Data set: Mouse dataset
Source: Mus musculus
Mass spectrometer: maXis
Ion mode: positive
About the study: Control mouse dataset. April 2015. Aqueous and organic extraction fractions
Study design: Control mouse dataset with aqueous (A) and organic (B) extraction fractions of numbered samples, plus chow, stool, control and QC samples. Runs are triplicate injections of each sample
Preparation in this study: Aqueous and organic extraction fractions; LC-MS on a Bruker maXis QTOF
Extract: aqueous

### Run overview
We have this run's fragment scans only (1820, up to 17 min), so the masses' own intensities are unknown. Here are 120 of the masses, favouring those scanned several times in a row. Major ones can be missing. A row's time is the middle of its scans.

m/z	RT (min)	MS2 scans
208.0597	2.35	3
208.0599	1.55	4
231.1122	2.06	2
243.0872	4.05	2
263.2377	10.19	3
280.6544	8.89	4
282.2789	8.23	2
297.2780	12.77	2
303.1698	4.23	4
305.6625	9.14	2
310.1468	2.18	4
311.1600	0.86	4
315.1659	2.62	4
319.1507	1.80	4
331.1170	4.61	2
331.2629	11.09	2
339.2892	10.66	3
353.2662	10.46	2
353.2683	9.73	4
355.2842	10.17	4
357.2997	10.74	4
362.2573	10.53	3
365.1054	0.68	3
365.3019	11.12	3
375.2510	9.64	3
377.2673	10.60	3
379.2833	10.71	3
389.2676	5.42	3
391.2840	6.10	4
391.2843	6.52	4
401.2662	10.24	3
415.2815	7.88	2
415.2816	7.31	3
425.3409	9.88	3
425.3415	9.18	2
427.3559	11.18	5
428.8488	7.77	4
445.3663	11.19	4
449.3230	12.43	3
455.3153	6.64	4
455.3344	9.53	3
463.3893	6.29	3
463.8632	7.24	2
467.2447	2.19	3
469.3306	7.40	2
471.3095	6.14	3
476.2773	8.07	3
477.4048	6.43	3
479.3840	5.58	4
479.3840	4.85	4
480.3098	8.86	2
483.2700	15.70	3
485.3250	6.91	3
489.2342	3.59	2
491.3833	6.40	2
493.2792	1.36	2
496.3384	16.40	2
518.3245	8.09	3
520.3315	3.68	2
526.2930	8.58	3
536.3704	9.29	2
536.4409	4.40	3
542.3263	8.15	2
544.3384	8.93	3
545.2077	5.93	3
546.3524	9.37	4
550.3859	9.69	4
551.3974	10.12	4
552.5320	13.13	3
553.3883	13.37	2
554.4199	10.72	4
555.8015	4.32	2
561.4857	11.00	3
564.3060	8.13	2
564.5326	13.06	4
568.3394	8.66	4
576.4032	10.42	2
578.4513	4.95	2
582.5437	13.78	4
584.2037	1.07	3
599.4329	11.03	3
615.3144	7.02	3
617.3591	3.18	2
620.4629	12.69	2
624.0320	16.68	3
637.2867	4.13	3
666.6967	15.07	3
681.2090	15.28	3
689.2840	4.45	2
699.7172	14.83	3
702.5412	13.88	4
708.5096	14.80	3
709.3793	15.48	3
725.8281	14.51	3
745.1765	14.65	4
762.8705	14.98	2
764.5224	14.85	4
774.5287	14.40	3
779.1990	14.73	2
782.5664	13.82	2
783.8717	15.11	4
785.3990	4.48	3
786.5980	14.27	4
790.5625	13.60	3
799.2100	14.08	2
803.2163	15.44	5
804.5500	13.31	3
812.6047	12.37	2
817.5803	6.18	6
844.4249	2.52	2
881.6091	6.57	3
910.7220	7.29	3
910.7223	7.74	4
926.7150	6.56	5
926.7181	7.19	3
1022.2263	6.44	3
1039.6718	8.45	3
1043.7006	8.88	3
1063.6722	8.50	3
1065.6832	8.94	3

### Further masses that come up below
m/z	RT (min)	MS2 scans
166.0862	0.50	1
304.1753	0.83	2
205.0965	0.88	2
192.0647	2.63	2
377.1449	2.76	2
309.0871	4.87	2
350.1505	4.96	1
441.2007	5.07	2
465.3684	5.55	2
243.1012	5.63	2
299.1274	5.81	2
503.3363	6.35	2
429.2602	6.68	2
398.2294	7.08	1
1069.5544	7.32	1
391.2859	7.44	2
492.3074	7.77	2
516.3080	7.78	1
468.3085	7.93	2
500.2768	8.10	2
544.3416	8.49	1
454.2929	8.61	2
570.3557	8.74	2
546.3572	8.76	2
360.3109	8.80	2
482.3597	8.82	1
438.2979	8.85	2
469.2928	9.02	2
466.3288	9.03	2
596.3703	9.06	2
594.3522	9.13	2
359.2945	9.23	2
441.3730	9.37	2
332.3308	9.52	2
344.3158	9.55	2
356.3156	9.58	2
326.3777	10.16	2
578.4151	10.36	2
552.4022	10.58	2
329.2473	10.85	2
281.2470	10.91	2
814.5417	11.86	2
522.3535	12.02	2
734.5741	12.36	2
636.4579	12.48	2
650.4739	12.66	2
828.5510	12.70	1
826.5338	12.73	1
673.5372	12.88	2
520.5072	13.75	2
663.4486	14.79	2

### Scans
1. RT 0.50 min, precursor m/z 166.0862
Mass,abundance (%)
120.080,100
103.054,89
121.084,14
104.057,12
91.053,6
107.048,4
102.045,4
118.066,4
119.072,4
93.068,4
Putatively Phenylalanine (C9H11NO2, [M+H]+): NC(Cc1ccccc1)C(=O)O.
Peak assignments:
- 91.053: C7H7+ benzyl/tropylium
- 103.054: C8H7+ loss of CH5NO2
- 107.048: C7H7O+ loss of C2H5NO
- 120.080: C8H10N+ phenylalanine immonium

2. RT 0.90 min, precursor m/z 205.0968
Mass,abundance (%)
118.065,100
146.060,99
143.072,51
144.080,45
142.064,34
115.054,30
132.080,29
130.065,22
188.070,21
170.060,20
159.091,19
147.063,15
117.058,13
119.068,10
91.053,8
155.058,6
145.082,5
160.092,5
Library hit: Tryptophan; C11H12N2O2; [M+H]+; NC(Cc1c[nH]c2ccccc12)C(=O)O.
Peak assignments:
- 91.053: C7H7+ loss of C4H6N2O2
- 115.054: C9H7+ loss of C2H6N2O2
- 118.065: C8H8N+ (*c1c[nH]c2ccccc12)
- 130.065: C9H8N+ indolylmethyl (quinolinium)
- 132.080: C9H10N+ (*Cc1c[nH]c2ccccc12)
- 142.064: C10H8N+ loss of CH5NO2
- 143.072: C10H9N+•
- 144.080: C10H10N+ loss of CH3NO2
- 146.060: C9H8NO+ loss of C2H5NO
- 159.091: C10H11N2+ tryptophan immonium
- 170.060: C11H8NO+ loss of H2O + NH3
- 188.070: C11H10NO2+ loss of NH3

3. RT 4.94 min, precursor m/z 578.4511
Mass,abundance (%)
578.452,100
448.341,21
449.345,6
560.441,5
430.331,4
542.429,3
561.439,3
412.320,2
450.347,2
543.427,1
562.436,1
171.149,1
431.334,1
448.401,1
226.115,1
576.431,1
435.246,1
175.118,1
Tentatively CC(=O)NCCCCNCCCNC(=O)CCC(C)C1CCC2C3C(O)C(O)C4CC(O)CCC4(C)C3CCC12C (C33H59N3O5, [M+H]+).
Possible structures for C33H59N3O5 [M+H]+ (probability):
- 57% CC(=O)NCCCCNCCCNC(=O)CCC(C)C1CCC2C3C(O)C(O)C4CC(O)CCC4(C)C3CCC12C
- 5% N-acetyl-spermidine-CA, CC(=O)NCCCCNCCCNC(=O)CCC(C)C1CCC2C3C(O)CC4CC(O)CCC4(C)C3CC(O)C12C
- 3% CC(=O)NCCCNCCCCNC(=O)CCC(C)C1CCC2C3C(O)CC4CC(O)CCC4(C)C3CC(O)C12C (in silico)
- 35% not listed
Peak assignments:
- 171.149: C9H19N2O+
- 430.331: C27H44NO3+ loss of C6H16N2O2
- 448.341: C27H46NO4+ loss of C6H14N2O
- 542.429: C33H56N3O3+ loss of 2 H2O
- 560.441: C33H58N3O4+ loss of H2O
- 578.452: precursor

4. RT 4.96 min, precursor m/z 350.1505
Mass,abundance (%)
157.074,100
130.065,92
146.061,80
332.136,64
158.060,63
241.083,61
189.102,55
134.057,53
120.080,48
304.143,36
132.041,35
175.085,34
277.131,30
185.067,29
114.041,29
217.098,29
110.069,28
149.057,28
Likely O=C1NC(Cc2ccccc2)C(=O)N2C1CC1(O)c3ccccc3NC21 or a close isomer (C20H19N3O3, [M+H]+).
Peak assignments:
- 120.080: C8H10N+
- 130.065: C9H8N+
- 149.057: C7H7N3O+•
- 157.074: C10H9N2+ loss of C10H11NO3
- 158.060: C10H8NO+ loss of C10H12N2O2
- 175.085: C10H11N2O+ loss of C10H9NO2
- 189.102: C11H13N2O+ loss of C9H7NO2
- 241.083: C13H11N3O2+•
- 277.131: C18H17N2O+ loss of C2H3NO2
- 304.143: C19H18N3O+ loss of CH2O2
- 332.136: C20H18N3O2+ loss of H2O

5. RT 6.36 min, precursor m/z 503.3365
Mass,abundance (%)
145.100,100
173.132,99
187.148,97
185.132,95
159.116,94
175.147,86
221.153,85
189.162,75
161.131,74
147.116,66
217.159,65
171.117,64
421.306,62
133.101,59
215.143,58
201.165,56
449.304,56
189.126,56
C30H46O6, [M+H]+: ilexgeninA or an isomer (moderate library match). CC1CCC2(C(=O)O)CCC3(C)C(=CCC4C5(C)CCC(O)C(C)(C(=O)O)C5CCC43C)C2C1(C)O.
Peak assignments:
- 133.101: C10H13+
- 145.100: C11H13+
- 147.116: C11H15+
- 159.116: C12H15+
- 161.131: C12H17+
- 171.117: C13H15+
- 173.132: C13H17+
- 175.147: C13H19+
- 185.132: C14H17+
- 187.148: C14H19+
- 221.153: C14H21O2+

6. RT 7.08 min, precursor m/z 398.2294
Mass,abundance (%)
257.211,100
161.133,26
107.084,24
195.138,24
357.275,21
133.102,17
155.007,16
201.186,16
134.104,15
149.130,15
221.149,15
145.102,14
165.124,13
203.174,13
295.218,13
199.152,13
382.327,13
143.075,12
Lipid: LPE 12:0 (C17H36NO7P, [M+H]+).
Peak assignments:
- 107.084: C8H11+
- 161.133: C12H17+
- 195.138: C12H19O2+
- 257.211: C15H29O3+ loss of C2H8NO4P

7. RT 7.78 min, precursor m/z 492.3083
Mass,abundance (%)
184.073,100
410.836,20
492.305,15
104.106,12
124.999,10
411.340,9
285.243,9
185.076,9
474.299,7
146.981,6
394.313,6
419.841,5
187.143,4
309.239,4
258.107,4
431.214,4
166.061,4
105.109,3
Tentatively the lipid LPC 16:2 (C24H46NO7P, [M+H]+). A better scan would help confirm this.
Peak assignments:
- 104.106: C5H14NO+
- 124.999: C2H6O4P+
- 184.073: C5H15NO4P+
- 474.299: C24H45NO6P+ loss of H2O
- 492.305: precursor

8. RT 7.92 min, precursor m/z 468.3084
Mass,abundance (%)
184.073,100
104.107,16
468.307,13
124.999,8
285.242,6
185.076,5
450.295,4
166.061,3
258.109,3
Level 3: LPC 14:0 | C22H46NO7P | [M+H]+.
Peak assignments:
- 104.107: C5H14NO+
- 124.999: C2H6O4P+
- 184.073: C5H15NO4P+
- 285.242: C17H33O3+ loss of C5H14NO4P
- 450.295: C22H45NO6P+ loss of H2O
- 468.307: precursor

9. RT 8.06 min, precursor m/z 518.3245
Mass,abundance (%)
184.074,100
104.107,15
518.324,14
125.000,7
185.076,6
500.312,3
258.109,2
[M+H]+ of LPC 18:3, C26H48NO7P (rule-based lipid annotation).
Peak assignments:
- 104.107: C5H14NO+
- 125.000: C2H6O4P+
- 518.324: precursor

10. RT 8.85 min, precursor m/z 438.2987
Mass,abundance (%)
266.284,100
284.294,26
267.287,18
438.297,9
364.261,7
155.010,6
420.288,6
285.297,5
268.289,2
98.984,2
Lipid LPE O-16:1 (C21H44NO6P, [M+H]+), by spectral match.
Peak assignments:
- 98.984: H4O4P+
- 155.010: C3H8O5P+
- 266.284: C18H36N+ loss of C3H9O6P
- 284.294: C18H38NO+ loss of C3H7O5P
- 364.261: C18H39NO4P+ loss of C3H6O2
- 420.288: C21H43NO5P+ loss of H2O
- 438.297: precursor

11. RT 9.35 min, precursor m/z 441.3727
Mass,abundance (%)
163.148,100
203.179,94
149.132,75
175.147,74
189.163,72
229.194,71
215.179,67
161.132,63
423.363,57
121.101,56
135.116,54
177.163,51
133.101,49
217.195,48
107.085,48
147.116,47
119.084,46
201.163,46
Neutral formula C30H48O2 ([M+H]+); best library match Soyaspongenol C, SMILES CC1(C)C=CC2(C)CCC3(C)C(=CCC4C5(C)CCC(O)C(C)(CO)C5CCC43C)C2C1.
Peak assignments:
- 107.085: C8H11+
- 119.084: C9H11+
- 121.101: C9H13+
- 133.101: C10H13+
- 135.116: C10H15+
- 147.116: C11H15+
- 149.132: C11H17+
- 161.132: C12H17+
- 163.148: C12H19+
- 175.147: C13H19+
- 177.163: C13H21+
- 189.163: C14H21+
- 201.163: C15H21+
- 203.179: C15H23+
- 215.179: C16H23+
- 217.195: C16H25+
- 229.194: C17H25+
- 423.363: C30H47O+ loss of H2O

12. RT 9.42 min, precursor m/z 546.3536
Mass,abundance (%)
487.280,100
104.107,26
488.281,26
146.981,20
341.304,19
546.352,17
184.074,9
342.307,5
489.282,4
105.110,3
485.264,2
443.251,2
C26H54NO7P, seen as [M+Na]+: LPC 18:0.
Peak assignments:
- 104.107: C5H14NO+
- 146.981: C2H5NaO4P+
- 341.304: C21H41O3+
- 443.251: C21H41NaO6P+ loss of C5H13NO
- 487.280: C23H45NaO7P+ loss of C3H9N
- 546.352: precursor

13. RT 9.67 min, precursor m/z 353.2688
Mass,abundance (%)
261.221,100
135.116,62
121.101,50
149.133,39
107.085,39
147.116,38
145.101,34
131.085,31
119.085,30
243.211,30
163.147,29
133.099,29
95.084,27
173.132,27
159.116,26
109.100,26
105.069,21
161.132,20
Probably MG 18:3, C21H36O4, as [M+H]+.
Peak assignments:
- 95.084: C7H11+
- 105.069: C8H9+
- 107.085: C8H11+
- 109.100: C8H13+
- 119.085: C9H11+
- 121.101: C9H13+
- 131.085: C10H11+
- 135.116: C10H15+
- 145.101: C11H13+
- 147.116: C11H15+
- 159.116: C12H15+
- 161.132: C12H17+ loss of C9H20O4
- 163.147: C12H19+ loss of C9H18O4
- 173.132: C13H17+
- 243.211: C18H27+
- 261.221: C18H29O+ loss of C3H8O3

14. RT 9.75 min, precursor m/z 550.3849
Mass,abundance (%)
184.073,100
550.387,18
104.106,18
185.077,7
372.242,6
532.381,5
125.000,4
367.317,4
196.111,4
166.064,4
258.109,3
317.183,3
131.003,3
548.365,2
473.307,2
Level 3: LPC 20:1 | C28H56NO7P | [M+H]+.
Peak assignments:
- 104.106: C5H14NO+
- 125.000: C2H6O4P+
- 184.073: C5H15NO4P+
- 550.387: precursor

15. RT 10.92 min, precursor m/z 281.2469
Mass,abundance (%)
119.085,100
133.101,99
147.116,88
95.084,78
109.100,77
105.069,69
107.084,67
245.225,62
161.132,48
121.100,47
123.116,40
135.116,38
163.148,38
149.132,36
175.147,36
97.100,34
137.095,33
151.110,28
C18H32O2, [M+H]+: FA 18:2 or an isomer (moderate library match).
Peak assignments:
- 95.084: C7H11+ loss of C11H22O2
- 97.100: C7H13+ loss of C11H20O2
- 105.069: C8H9+
- 107.084: C8H11+ loss of C10H22O2
- 109.100: C8H13+ loss of C10H20O2
- 119.085: C9H11+
- 121.100: C9H13+ loss of C9H20O2
- 123.116: C9H15+ loss of C9H18O2
- 133.101: C10H13+
- 135.116: C10H15+ loss of C8H18O2
- 137.095: C9H13O+ loss of C9H20O
- 147.116: C11H15+
- 149.132: C11H17+ loss of C7H16O2
- 163.148: C12H19+ loss of C6H14O2
- 245.225: C18H29+ loss of 2 H2O

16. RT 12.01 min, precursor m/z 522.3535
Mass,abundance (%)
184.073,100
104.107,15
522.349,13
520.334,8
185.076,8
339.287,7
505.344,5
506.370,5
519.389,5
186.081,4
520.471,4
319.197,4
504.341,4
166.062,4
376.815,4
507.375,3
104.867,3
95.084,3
LPC 18:1, C26H52NO7P, [M+H]+; lysophosphatidylcholine by its class-specific fragments.
Peak assignments:
- 104.107: C5H14NO+
- 184.073: C5H15NO4P+
- 339.287: C21H39O3+ loss of C5H14NO4P
- 522.349: precursor

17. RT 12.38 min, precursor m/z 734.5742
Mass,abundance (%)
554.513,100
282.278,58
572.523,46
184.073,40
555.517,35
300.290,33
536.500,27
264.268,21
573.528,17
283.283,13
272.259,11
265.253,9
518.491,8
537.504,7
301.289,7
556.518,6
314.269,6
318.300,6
[M+H]+ of C40H79NO10. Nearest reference: HexCer 34:0;O4; the fit is partial.
Peak assignments:
- 264.268: C18H34N+
- 265.253: C18H33O+
- 272.259: C16H34NO2+
- 282.278: C18H36NO+
- 300.290: C18H38NO2+
- 314.269: C18H36NO3+
- 318.300: C18H40NO3+
- 536.500: C34H66NO3+ loss of C6H14O7
- 554.513: C34H68NO4+ loss of C6H12O6

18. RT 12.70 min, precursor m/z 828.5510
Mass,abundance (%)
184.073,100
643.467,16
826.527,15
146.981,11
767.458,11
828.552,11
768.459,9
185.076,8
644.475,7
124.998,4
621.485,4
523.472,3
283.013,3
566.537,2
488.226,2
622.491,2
Lipid PC 40:9 (C48H78NO8P, [M+H]+); chains and positions are not fixed.
Peak assignments:
- 184.073: C5H15NO4P+
- 828.552: precursor

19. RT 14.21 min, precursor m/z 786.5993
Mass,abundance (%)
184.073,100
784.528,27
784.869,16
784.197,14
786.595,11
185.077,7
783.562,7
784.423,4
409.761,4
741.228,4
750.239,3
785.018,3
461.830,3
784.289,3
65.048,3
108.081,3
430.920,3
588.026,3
phosphatidylcholine; PC 36:2; C44H84NO8P; [M+H]+.
Peak assignments:
- 184.073: C5H15NO4P+
- 786.595: precursor

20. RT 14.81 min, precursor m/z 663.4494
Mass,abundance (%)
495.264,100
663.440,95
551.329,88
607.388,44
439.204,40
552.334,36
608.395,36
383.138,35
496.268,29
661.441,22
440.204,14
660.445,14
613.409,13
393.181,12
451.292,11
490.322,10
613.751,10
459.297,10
Formula C42H63O4P, ion [M+H]+. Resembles Tris(2,4-di-tert-butylphenyl)phosphate (CC(C)(C)c1ccc(OP(=O)(Oc2ccc(C(C)(C)C)cc2C(C)(C)C)Oc2ccc(C(C)(C)C)cc2C(C)(C)C)c(C(C)(C)C)c1) but not peak for peak; possibly an isomer.
Peak assignments:
- 383.138: C22H24O4P+
- 439.204: C26H32O4P+
- 495.264: C30H40O4P+ loss of C12H24
- 551.329: C34H48O4P+ loss of C8H16
- 607.388: C38H56O4P+ loss of C4H8
- 608.395: C38H57O4P+•

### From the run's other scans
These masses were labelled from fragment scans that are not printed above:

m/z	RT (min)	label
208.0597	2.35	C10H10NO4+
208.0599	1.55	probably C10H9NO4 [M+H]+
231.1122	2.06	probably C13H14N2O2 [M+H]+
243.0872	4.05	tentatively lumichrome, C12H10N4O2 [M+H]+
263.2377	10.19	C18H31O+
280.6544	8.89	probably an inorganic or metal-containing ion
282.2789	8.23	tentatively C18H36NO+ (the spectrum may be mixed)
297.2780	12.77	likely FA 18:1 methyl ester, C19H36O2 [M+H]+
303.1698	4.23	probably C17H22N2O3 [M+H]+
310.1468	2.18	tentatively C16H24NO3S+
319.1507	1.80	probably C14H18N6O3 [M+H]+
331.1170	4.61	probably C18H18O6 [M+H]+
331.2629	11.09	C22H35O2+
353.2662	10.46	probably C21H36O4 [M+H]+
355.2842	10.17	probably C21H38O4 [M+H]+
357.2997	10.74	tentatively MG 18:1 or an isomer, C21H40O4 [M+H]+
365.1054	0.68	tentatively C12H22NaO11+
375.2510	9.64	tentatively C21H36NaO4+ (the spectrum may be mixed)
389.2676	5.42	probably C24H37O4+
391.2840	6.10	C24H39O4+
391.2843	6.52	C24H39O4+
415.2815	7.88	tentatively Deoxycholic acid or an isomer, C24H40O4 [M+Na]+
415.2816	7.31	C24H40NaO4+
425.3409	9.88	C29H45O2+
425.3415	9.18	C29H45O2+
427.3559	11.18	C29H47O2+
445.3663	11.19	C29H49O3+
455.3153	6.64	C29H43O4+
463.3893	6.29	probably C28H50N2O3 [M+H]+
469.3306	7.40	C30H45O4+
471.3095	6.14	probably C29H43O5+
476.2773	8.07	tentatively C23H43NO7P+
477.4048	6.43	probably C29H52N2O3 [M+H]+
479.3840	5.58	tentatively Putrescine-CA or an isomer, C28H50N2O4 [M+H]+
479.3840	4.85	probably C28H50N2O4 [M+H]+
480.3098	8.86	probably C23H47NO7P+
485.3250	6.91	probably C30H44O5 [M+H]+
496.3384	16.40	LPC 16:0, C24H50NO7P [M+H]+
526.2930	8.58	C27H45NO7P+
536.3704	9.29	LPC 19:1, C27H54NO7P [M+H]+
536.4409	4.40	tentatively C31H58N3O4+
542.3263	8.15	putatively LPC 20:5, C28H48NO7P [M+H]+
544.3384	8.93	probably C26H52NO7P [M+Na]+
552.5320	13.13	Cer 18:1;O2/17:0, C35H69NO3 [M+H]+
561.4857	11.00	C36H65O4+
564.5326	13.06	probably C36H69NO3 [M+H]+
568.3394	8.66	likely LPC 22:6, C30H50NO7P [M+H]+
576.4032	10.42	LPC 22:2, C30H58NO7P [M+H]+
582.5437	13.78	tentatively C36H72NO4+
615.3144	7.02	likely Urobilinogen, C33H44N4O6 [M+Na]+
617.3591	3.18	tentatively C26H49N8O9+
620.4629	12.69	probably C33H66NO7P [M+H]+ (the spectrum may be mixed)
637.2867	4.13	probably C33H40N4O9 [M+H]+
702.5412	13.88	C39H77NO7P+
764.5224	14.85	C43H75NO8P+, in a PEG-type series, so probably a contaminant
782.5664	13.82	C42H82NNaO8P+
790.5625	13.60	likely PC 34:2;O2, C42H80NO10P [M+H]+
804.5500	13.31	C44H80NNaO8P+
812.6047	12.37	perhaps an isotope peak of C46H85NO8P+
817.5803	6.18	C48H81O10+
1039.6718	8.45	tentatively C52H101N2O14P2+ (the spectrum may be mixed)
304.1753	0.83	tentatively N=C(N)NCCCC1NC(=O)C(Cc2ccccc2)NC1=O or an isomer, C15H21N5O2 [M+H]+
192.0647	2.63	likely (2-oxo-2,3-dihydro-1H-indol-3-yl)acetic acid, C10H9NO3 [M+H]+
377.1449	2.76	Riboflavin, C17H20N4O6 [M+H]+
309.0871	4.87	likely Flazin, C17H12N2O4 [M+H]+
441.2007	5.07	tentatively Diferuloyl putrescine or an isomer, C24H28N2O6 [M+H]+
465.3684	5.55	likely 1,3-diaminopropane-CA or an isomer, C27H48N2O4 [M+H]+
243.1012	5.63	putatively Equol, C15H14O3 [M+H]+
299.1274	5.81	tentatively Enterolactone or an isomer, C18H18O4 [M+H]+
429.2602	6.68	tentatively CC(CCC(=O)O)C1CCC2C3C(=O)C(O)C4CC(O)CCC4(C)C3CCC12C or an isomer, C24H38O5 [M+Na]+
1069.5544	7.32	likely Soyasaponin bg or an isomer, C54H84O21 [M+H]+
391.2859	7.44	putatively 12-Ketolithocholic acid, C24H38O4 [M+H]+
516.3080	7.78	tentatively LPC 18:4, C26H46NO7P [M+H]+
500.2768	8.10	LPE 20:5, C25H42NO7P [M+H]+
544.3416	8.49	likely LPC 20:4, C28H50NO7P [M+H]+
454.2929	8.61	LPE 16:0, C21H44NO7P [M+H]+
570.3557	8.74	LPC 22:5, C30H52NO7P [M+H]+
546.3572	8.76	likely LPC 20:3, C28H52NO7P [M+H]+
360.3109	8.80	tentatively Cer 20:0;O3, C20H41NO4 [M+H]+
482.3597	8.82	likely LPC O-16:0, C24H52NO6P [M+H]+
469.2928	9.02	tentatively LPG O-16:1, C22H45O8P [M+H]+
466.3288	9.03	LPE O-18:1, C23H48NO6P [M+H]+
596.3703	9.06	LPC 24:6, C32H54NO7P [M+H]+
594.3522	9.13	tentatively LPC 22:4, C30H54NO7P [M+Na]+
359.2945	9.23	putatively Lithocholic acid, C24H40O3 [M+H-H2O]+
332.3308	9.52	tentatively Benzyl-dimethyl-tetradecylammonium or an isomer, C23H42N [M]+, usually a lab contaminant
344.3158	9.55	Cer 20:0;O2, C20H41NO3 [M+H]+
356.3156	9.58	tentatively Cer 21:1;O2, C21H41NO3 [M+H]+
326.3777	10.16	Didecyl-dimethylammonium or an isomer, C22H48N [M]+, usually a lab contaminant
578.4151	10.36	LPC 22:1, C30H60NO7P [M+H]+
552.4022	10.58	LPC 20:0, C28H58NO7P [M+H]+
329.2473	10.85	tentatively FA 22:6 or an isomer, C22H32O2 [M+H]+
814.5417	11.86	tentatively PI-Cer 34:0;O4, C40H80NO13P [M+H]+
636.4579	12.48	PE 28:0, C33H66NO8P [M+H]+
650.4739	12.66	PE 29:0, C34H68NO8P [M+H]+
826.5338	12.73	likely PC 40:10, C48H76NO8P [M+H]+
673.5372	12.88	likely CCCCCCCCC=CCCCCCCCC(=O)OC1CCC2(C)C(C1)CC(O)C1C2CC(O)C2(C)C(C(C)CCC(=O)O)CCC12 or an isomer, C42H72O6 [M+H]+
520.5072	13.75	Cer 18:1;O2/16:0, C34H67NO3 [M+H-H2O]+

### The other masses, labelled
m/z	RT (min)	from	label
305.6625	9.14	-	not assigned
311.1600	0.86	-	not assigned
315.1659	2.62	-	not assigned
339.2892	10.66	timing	probably [M+H-H2O]+ of the molecule that gives 357.2997 (tentatively MG 18:1 or an isomer)
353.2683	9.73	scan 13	likely MG 18:3, C21H36O4 [M+H]+
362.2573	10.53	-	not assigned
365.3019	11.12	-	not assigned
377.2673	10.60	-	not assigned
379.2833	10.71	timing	probably [M+Na]+ of the molecule that gives 357.2997 (tentatively MG 18:1 or an isomer)
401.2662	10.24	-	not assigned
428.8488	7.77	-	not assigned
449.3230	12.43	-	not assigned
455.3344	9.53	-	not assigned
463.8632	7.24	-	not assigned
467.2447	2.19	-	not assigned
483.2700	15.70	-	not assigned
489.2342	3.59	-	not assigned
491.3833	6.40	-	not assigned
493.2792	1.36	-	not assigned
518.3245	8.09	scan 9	LPC 18:3, C26H48NO7P [M+H]+
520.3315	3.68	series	probably a PEG-type polymer or detergent, one of a series with steps of C2H4O
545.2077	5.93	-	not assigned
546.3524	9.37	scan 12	putatively LPC 18:0, C26H54NO7P [M+Na]+
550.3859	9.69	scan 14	LPC 20:1, C28H56NO7P [M+H]+
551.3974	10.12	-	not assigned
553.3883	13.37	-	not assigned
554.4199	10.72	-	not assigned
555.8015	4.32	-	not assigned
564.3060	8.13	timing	probably [M+Na]+ of the molecule that gives 542.3263 (putatively LPC 20:5)
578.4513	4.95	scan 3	tentatively CC(=O)NCCCCNCCCNC(=O)CCC(C)C1CCC2C3C(O)C(O)C4CC(O)CCC4(C)C3CCC12C, C33H59N3O5 [M+H]+
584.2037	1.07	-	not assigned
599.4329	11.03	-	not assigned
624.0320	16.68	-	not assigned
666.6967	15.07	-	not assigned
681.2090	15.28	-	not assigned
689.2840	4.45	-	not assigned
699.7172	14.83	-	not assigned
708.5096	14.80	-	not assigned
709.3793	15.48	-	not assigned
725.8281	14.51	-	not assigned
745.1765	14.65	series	probably a PEG-type polymer or detergent, one of a series with steps of C2H4O
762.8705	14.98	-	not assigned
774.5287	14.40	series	probably a PEG-type polymer or detergent, one of a series with steps of C2H4O
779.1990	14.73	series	probably a PEG-type polymer or detergent, one of a series with steps of C2H4O
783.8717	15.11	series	probably a PEG-type polymer or detergent, one of a series with steps of C2H4O
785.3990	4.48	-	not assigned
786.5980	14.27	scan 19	PC 36:2, C44H84NO8P [M+H]+
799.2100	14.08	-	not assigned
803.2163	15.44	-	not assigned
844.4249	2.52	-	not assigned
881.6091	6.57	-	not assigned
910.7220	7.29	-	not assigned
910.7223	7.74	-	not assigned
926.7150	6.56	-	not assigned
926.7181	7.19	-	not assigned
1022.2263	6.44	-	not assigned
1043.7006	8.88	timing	probably [2M+H]+ of the molecule that gives 544.3384 (C26H52NO7P)
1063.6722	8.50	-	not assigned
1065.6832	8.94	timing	probably [2M+Na]+ of the molecule that gives 544.3384 (C26H52NO7P)
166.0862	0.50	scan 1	putatively Phenylalanine, C9H11NO2 [M+H]+
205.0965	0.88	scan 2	putatively Tryptophan, C11H12N2O2 [M+H]+
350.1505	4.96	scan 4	likely O=C1NC(Cc2ccccc2)C(=O)N2C1CC1(O)c3ccccc3NC21 or an isomer, C20H19N3O3 [M+H]+
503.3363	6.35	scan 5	tentatively ilexgeninA or an isomer, C30H46O6 [M+H]+
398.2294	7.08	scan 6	LPE 12:0, C17H36NO7P [M+H]+
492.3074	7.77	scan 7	tentatively LPC 16:2, C24H46NO7P [M+H]+
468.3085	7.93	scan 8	LPC 14:0, C22H46NO7P [M+H]+
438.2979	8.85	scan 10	putatively LPE O-16:1, C21H44NO6P [M+H]+
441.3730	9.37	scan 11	putatively Soyaspongenol C, C30H48O2 [M+H]+
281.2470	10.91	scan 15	tentatively FA 18:2 or an isomer, C18H32O2 [M+H]+
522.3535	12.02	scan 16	LPC 18:1, C26H52NO7P [M+H]+
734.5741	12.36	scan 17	tentatively HexCer 34:0;O4 or an isomer, C40H79NO10 [M+H]+
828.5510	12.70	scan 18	PC 40:9, C48H78NO8P [M+H]+
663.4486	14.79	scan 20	tentatively Tris(2,4-di-tert-butylphenyl)phosphate or an isomer, C42H63O4P [M+H]+, usually a lab contaminant

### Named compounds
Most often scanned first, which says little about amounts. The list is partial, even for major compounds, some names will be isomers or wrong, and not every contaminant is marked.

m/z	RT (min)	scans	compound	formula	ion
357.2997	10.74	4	tentatively MG 18:1 or an isomer	C21H40O4	[M+H]+
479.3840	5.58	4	tentatively Putrescine-CA or an isomer	C28H50N2O4	[M+H]+
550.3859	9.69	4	LPC 20:1	C28H56NO7P	[M+H]+
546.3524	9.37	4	putatively LPC 18:0	C26H54NO7P	[M+Na]+
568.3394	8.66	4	likely LPC 22:6	C30H50NO7P	[M+H]+
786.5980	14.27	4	PC 36:2	C44H84NO8P	[M+H]+
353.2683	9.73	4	likely MG 18:3	C21H36O4	[M+H]+
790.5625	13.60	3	likely PC 34:2;O2	C42H80NO10P	[M+H]+
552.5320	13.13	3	Cer 18:1;O2/17:0	C35H69NO3	[M+H]+
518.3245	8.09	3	LPC 18:3	C26H48NO7P	[M+H]+
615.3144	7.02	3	likely Urobilinogen	C33H44N4O6	[M+Na]+
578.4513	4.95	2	tentatively CC(=O)NCCCCNCCCNC(=O)CCC(C)C1CCC2C3C(O)C(O)C4CC(O)CCC4(C)C3CCC12C	C33H59N3O5	[M+H]+
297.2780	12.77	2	likely FA 18:1 methyl ester	C19H36O2	[M+H]+
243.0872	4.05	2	tentatively lumichrome	C12H10N4O2	[M+H]+
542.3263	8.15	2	putatively LPC 20:5	C28H48NO7P	[M+H]+
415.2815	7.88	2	tentatively Deoxycholic acid or an isomer	C24H40O4	[M+Na]+
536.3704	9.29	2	LPC 19:1	C27H54NO7P	[M+H]+
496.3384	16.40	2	LPC 16:0	C24H50NO7P	[M+H]+
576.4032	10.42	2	LPC 22:2	C30H58NO7P	[M+H]+
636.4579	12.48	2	PE 28:0	C33H66NO8P	[M+H]+
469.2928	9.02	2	tentatively LPG O-16:1	C22H45O8P	[M+H]+
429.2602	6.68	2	tentatively CC(CCC(=O)O)C1CCC2C3C(=O)C(O)C4CC(O)CCC4(C)C3CCC12C or an isomer	C24H38O5	[M+Na]+
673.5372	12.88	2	likely CCCCCCCCC=CCCCCCCCC(=O)OC1CCC2(C)C(C1)CC(O)C1C2CC(O)C2(C)C(C(C)CCC(=O)O)CCC12 or an isomer	C42H72O6	[M+H]+
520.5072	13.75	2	Cer 18:1;O2/16:0	C34H67NO3	[M+H-H2O]+
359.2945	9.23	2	putatively Lithocholic acid	C24H40O3	[M+H-H2O]+
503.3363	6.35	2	tentatively ilexgeninA or an isomer	C30H46O6	[M+H]+
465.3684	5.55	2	likely 1,3-diaminopropane-CA or an isomer	C27H48N2O4	[M+H]+
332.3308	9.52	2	tentatively Benzyl-dimethyl-tetradecylammonium or an isomer, usually a lab contaminant	C23H42N	[M]+
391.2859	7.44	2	putatively 12-Ketolithocholic acid	C24H38O4	[M+H]+
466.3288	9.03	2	LPE O-18:1	C23H48NO6P	[M+H]+
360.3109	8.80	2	tentatively Cer 20:0;O3	C20H41NO4	[M+H]+
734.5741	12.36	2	tentatively HexCer 34:0;O4 or an isomer	C40H79NO10	[M+H]+
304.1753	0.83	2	tentatively N=C(N)NCCCC1NC(=O)C(Cc2ccccc2)NC1=O or an isomer	C15H21N5O2	[M+H]+
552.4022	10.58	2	LPC 20:0	C28H58NO7P	[M+H]+
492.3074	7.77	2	tentatively LPC 16:2	C24H46NO7P	[M+H]+
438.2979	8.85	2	putatively LPE O-16:1	C21H44NO6P	[M+H]+
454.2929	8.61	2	LPE 16:0	C21H44NO7P	[M+H]+
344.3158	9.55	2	Cer 20:0;O2	C20H41NO3	[M+H]+
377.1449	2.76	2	Riboflavin	C17H20N4O6	[M+H]+
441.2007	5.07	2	tentatively Diferuloyl putrescine or an isomer	C24H28N2O6	[M+H]+
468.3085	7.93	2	LPC 14:0	C22H46NO7P	[M+H]+
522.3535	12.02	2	LPC 18:1	C26H52NO7P	[M+H]+
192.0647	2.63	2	likely (2-oxo-2,3-dihydro-1H-indol-3-yl)acetic acid	C10H9NO3	[M+H]+
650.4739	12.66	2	PE 29:0	C34H68NO8P	[M+H]+
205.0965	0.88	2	putatively Tryptophan	C11H12N2O2	[M+H]+
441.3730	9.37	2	putatively Soyaspongenol C	C30H48O2	[M+H]+
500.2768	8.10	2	LPE 20:5	C25H42NO7P	[M+H]+
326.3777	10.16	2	Didecyl-dimethylammonium or an isomer, usually a lab contaminant	C22H48N	[M]+
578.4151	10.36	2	LPC 22:1	C30H60NO7P	[M+H]+
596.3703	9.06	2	LPC 24:6	C32H54NO7P	[M+H]+
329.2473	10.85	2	tentatively FA 22:6 or an isomer	C22H32O2	[M+H]+
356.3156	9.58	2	tentatively Cer 21:1;O2	C21H41NO3	[M+H]+
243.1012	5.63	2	putatively Equol	C15H14O3	[M+H]+
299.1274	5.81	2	tentatively Enterolactone or an isomer	C18H18O4	[M+H]+
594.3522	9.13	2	tentatively LPC 22:4	C30H54NO7P	[M+Na]+
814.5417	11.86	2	tentatively PI-Cer 34:0;O4	C40H80NO13P	[M+H]+
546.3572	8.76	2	likely LPC 20:3	C28H52NO7P	[M+H]+
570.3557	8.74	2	LPC 22:5	C30H52NO7P	[M+H]+
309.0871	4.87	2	likely Flazin	C17H12N2O4	[M+H]+
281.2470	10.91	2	tentatively FA 18:2 or an isomer	C18H32O2	[M+H]+
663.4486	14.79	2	tentatively Tris(2,4-di-tert-butylphenyl)phosphate or an isomer, usually a lab contaminant	C42H63O4P	[M+H]+
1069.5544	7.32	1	likely Soyasaponin bg or an isomer	C54H84O21	[M+H]+
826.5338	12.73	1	likely PC 40:10	C48H76NO8P	[M+H]+
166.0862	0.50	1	putatively Phenylalanine	C9H11NO2	[M+H]+
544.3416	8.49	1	likely LPC 20:4	C28H50NO7P	[M+H]+
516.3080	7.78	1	tentatively LPC 18:4	C26H46NO7P	[M+H]+
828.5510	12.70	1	PC 40:9	C48H78NO8P	[M+H]+
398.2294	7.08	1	LPE 12:0	C17H36NO7P	[M+H]+
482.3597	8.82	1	likely LPC O-16:0	C24H52NO6P	[M+H]+
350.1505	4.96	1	likely O=C1NC(Cc2ccccc2)C(=O)N2C1CC1(O)c3ccccc3NC21 or an isomer	C20H19N3O3	[M+H]+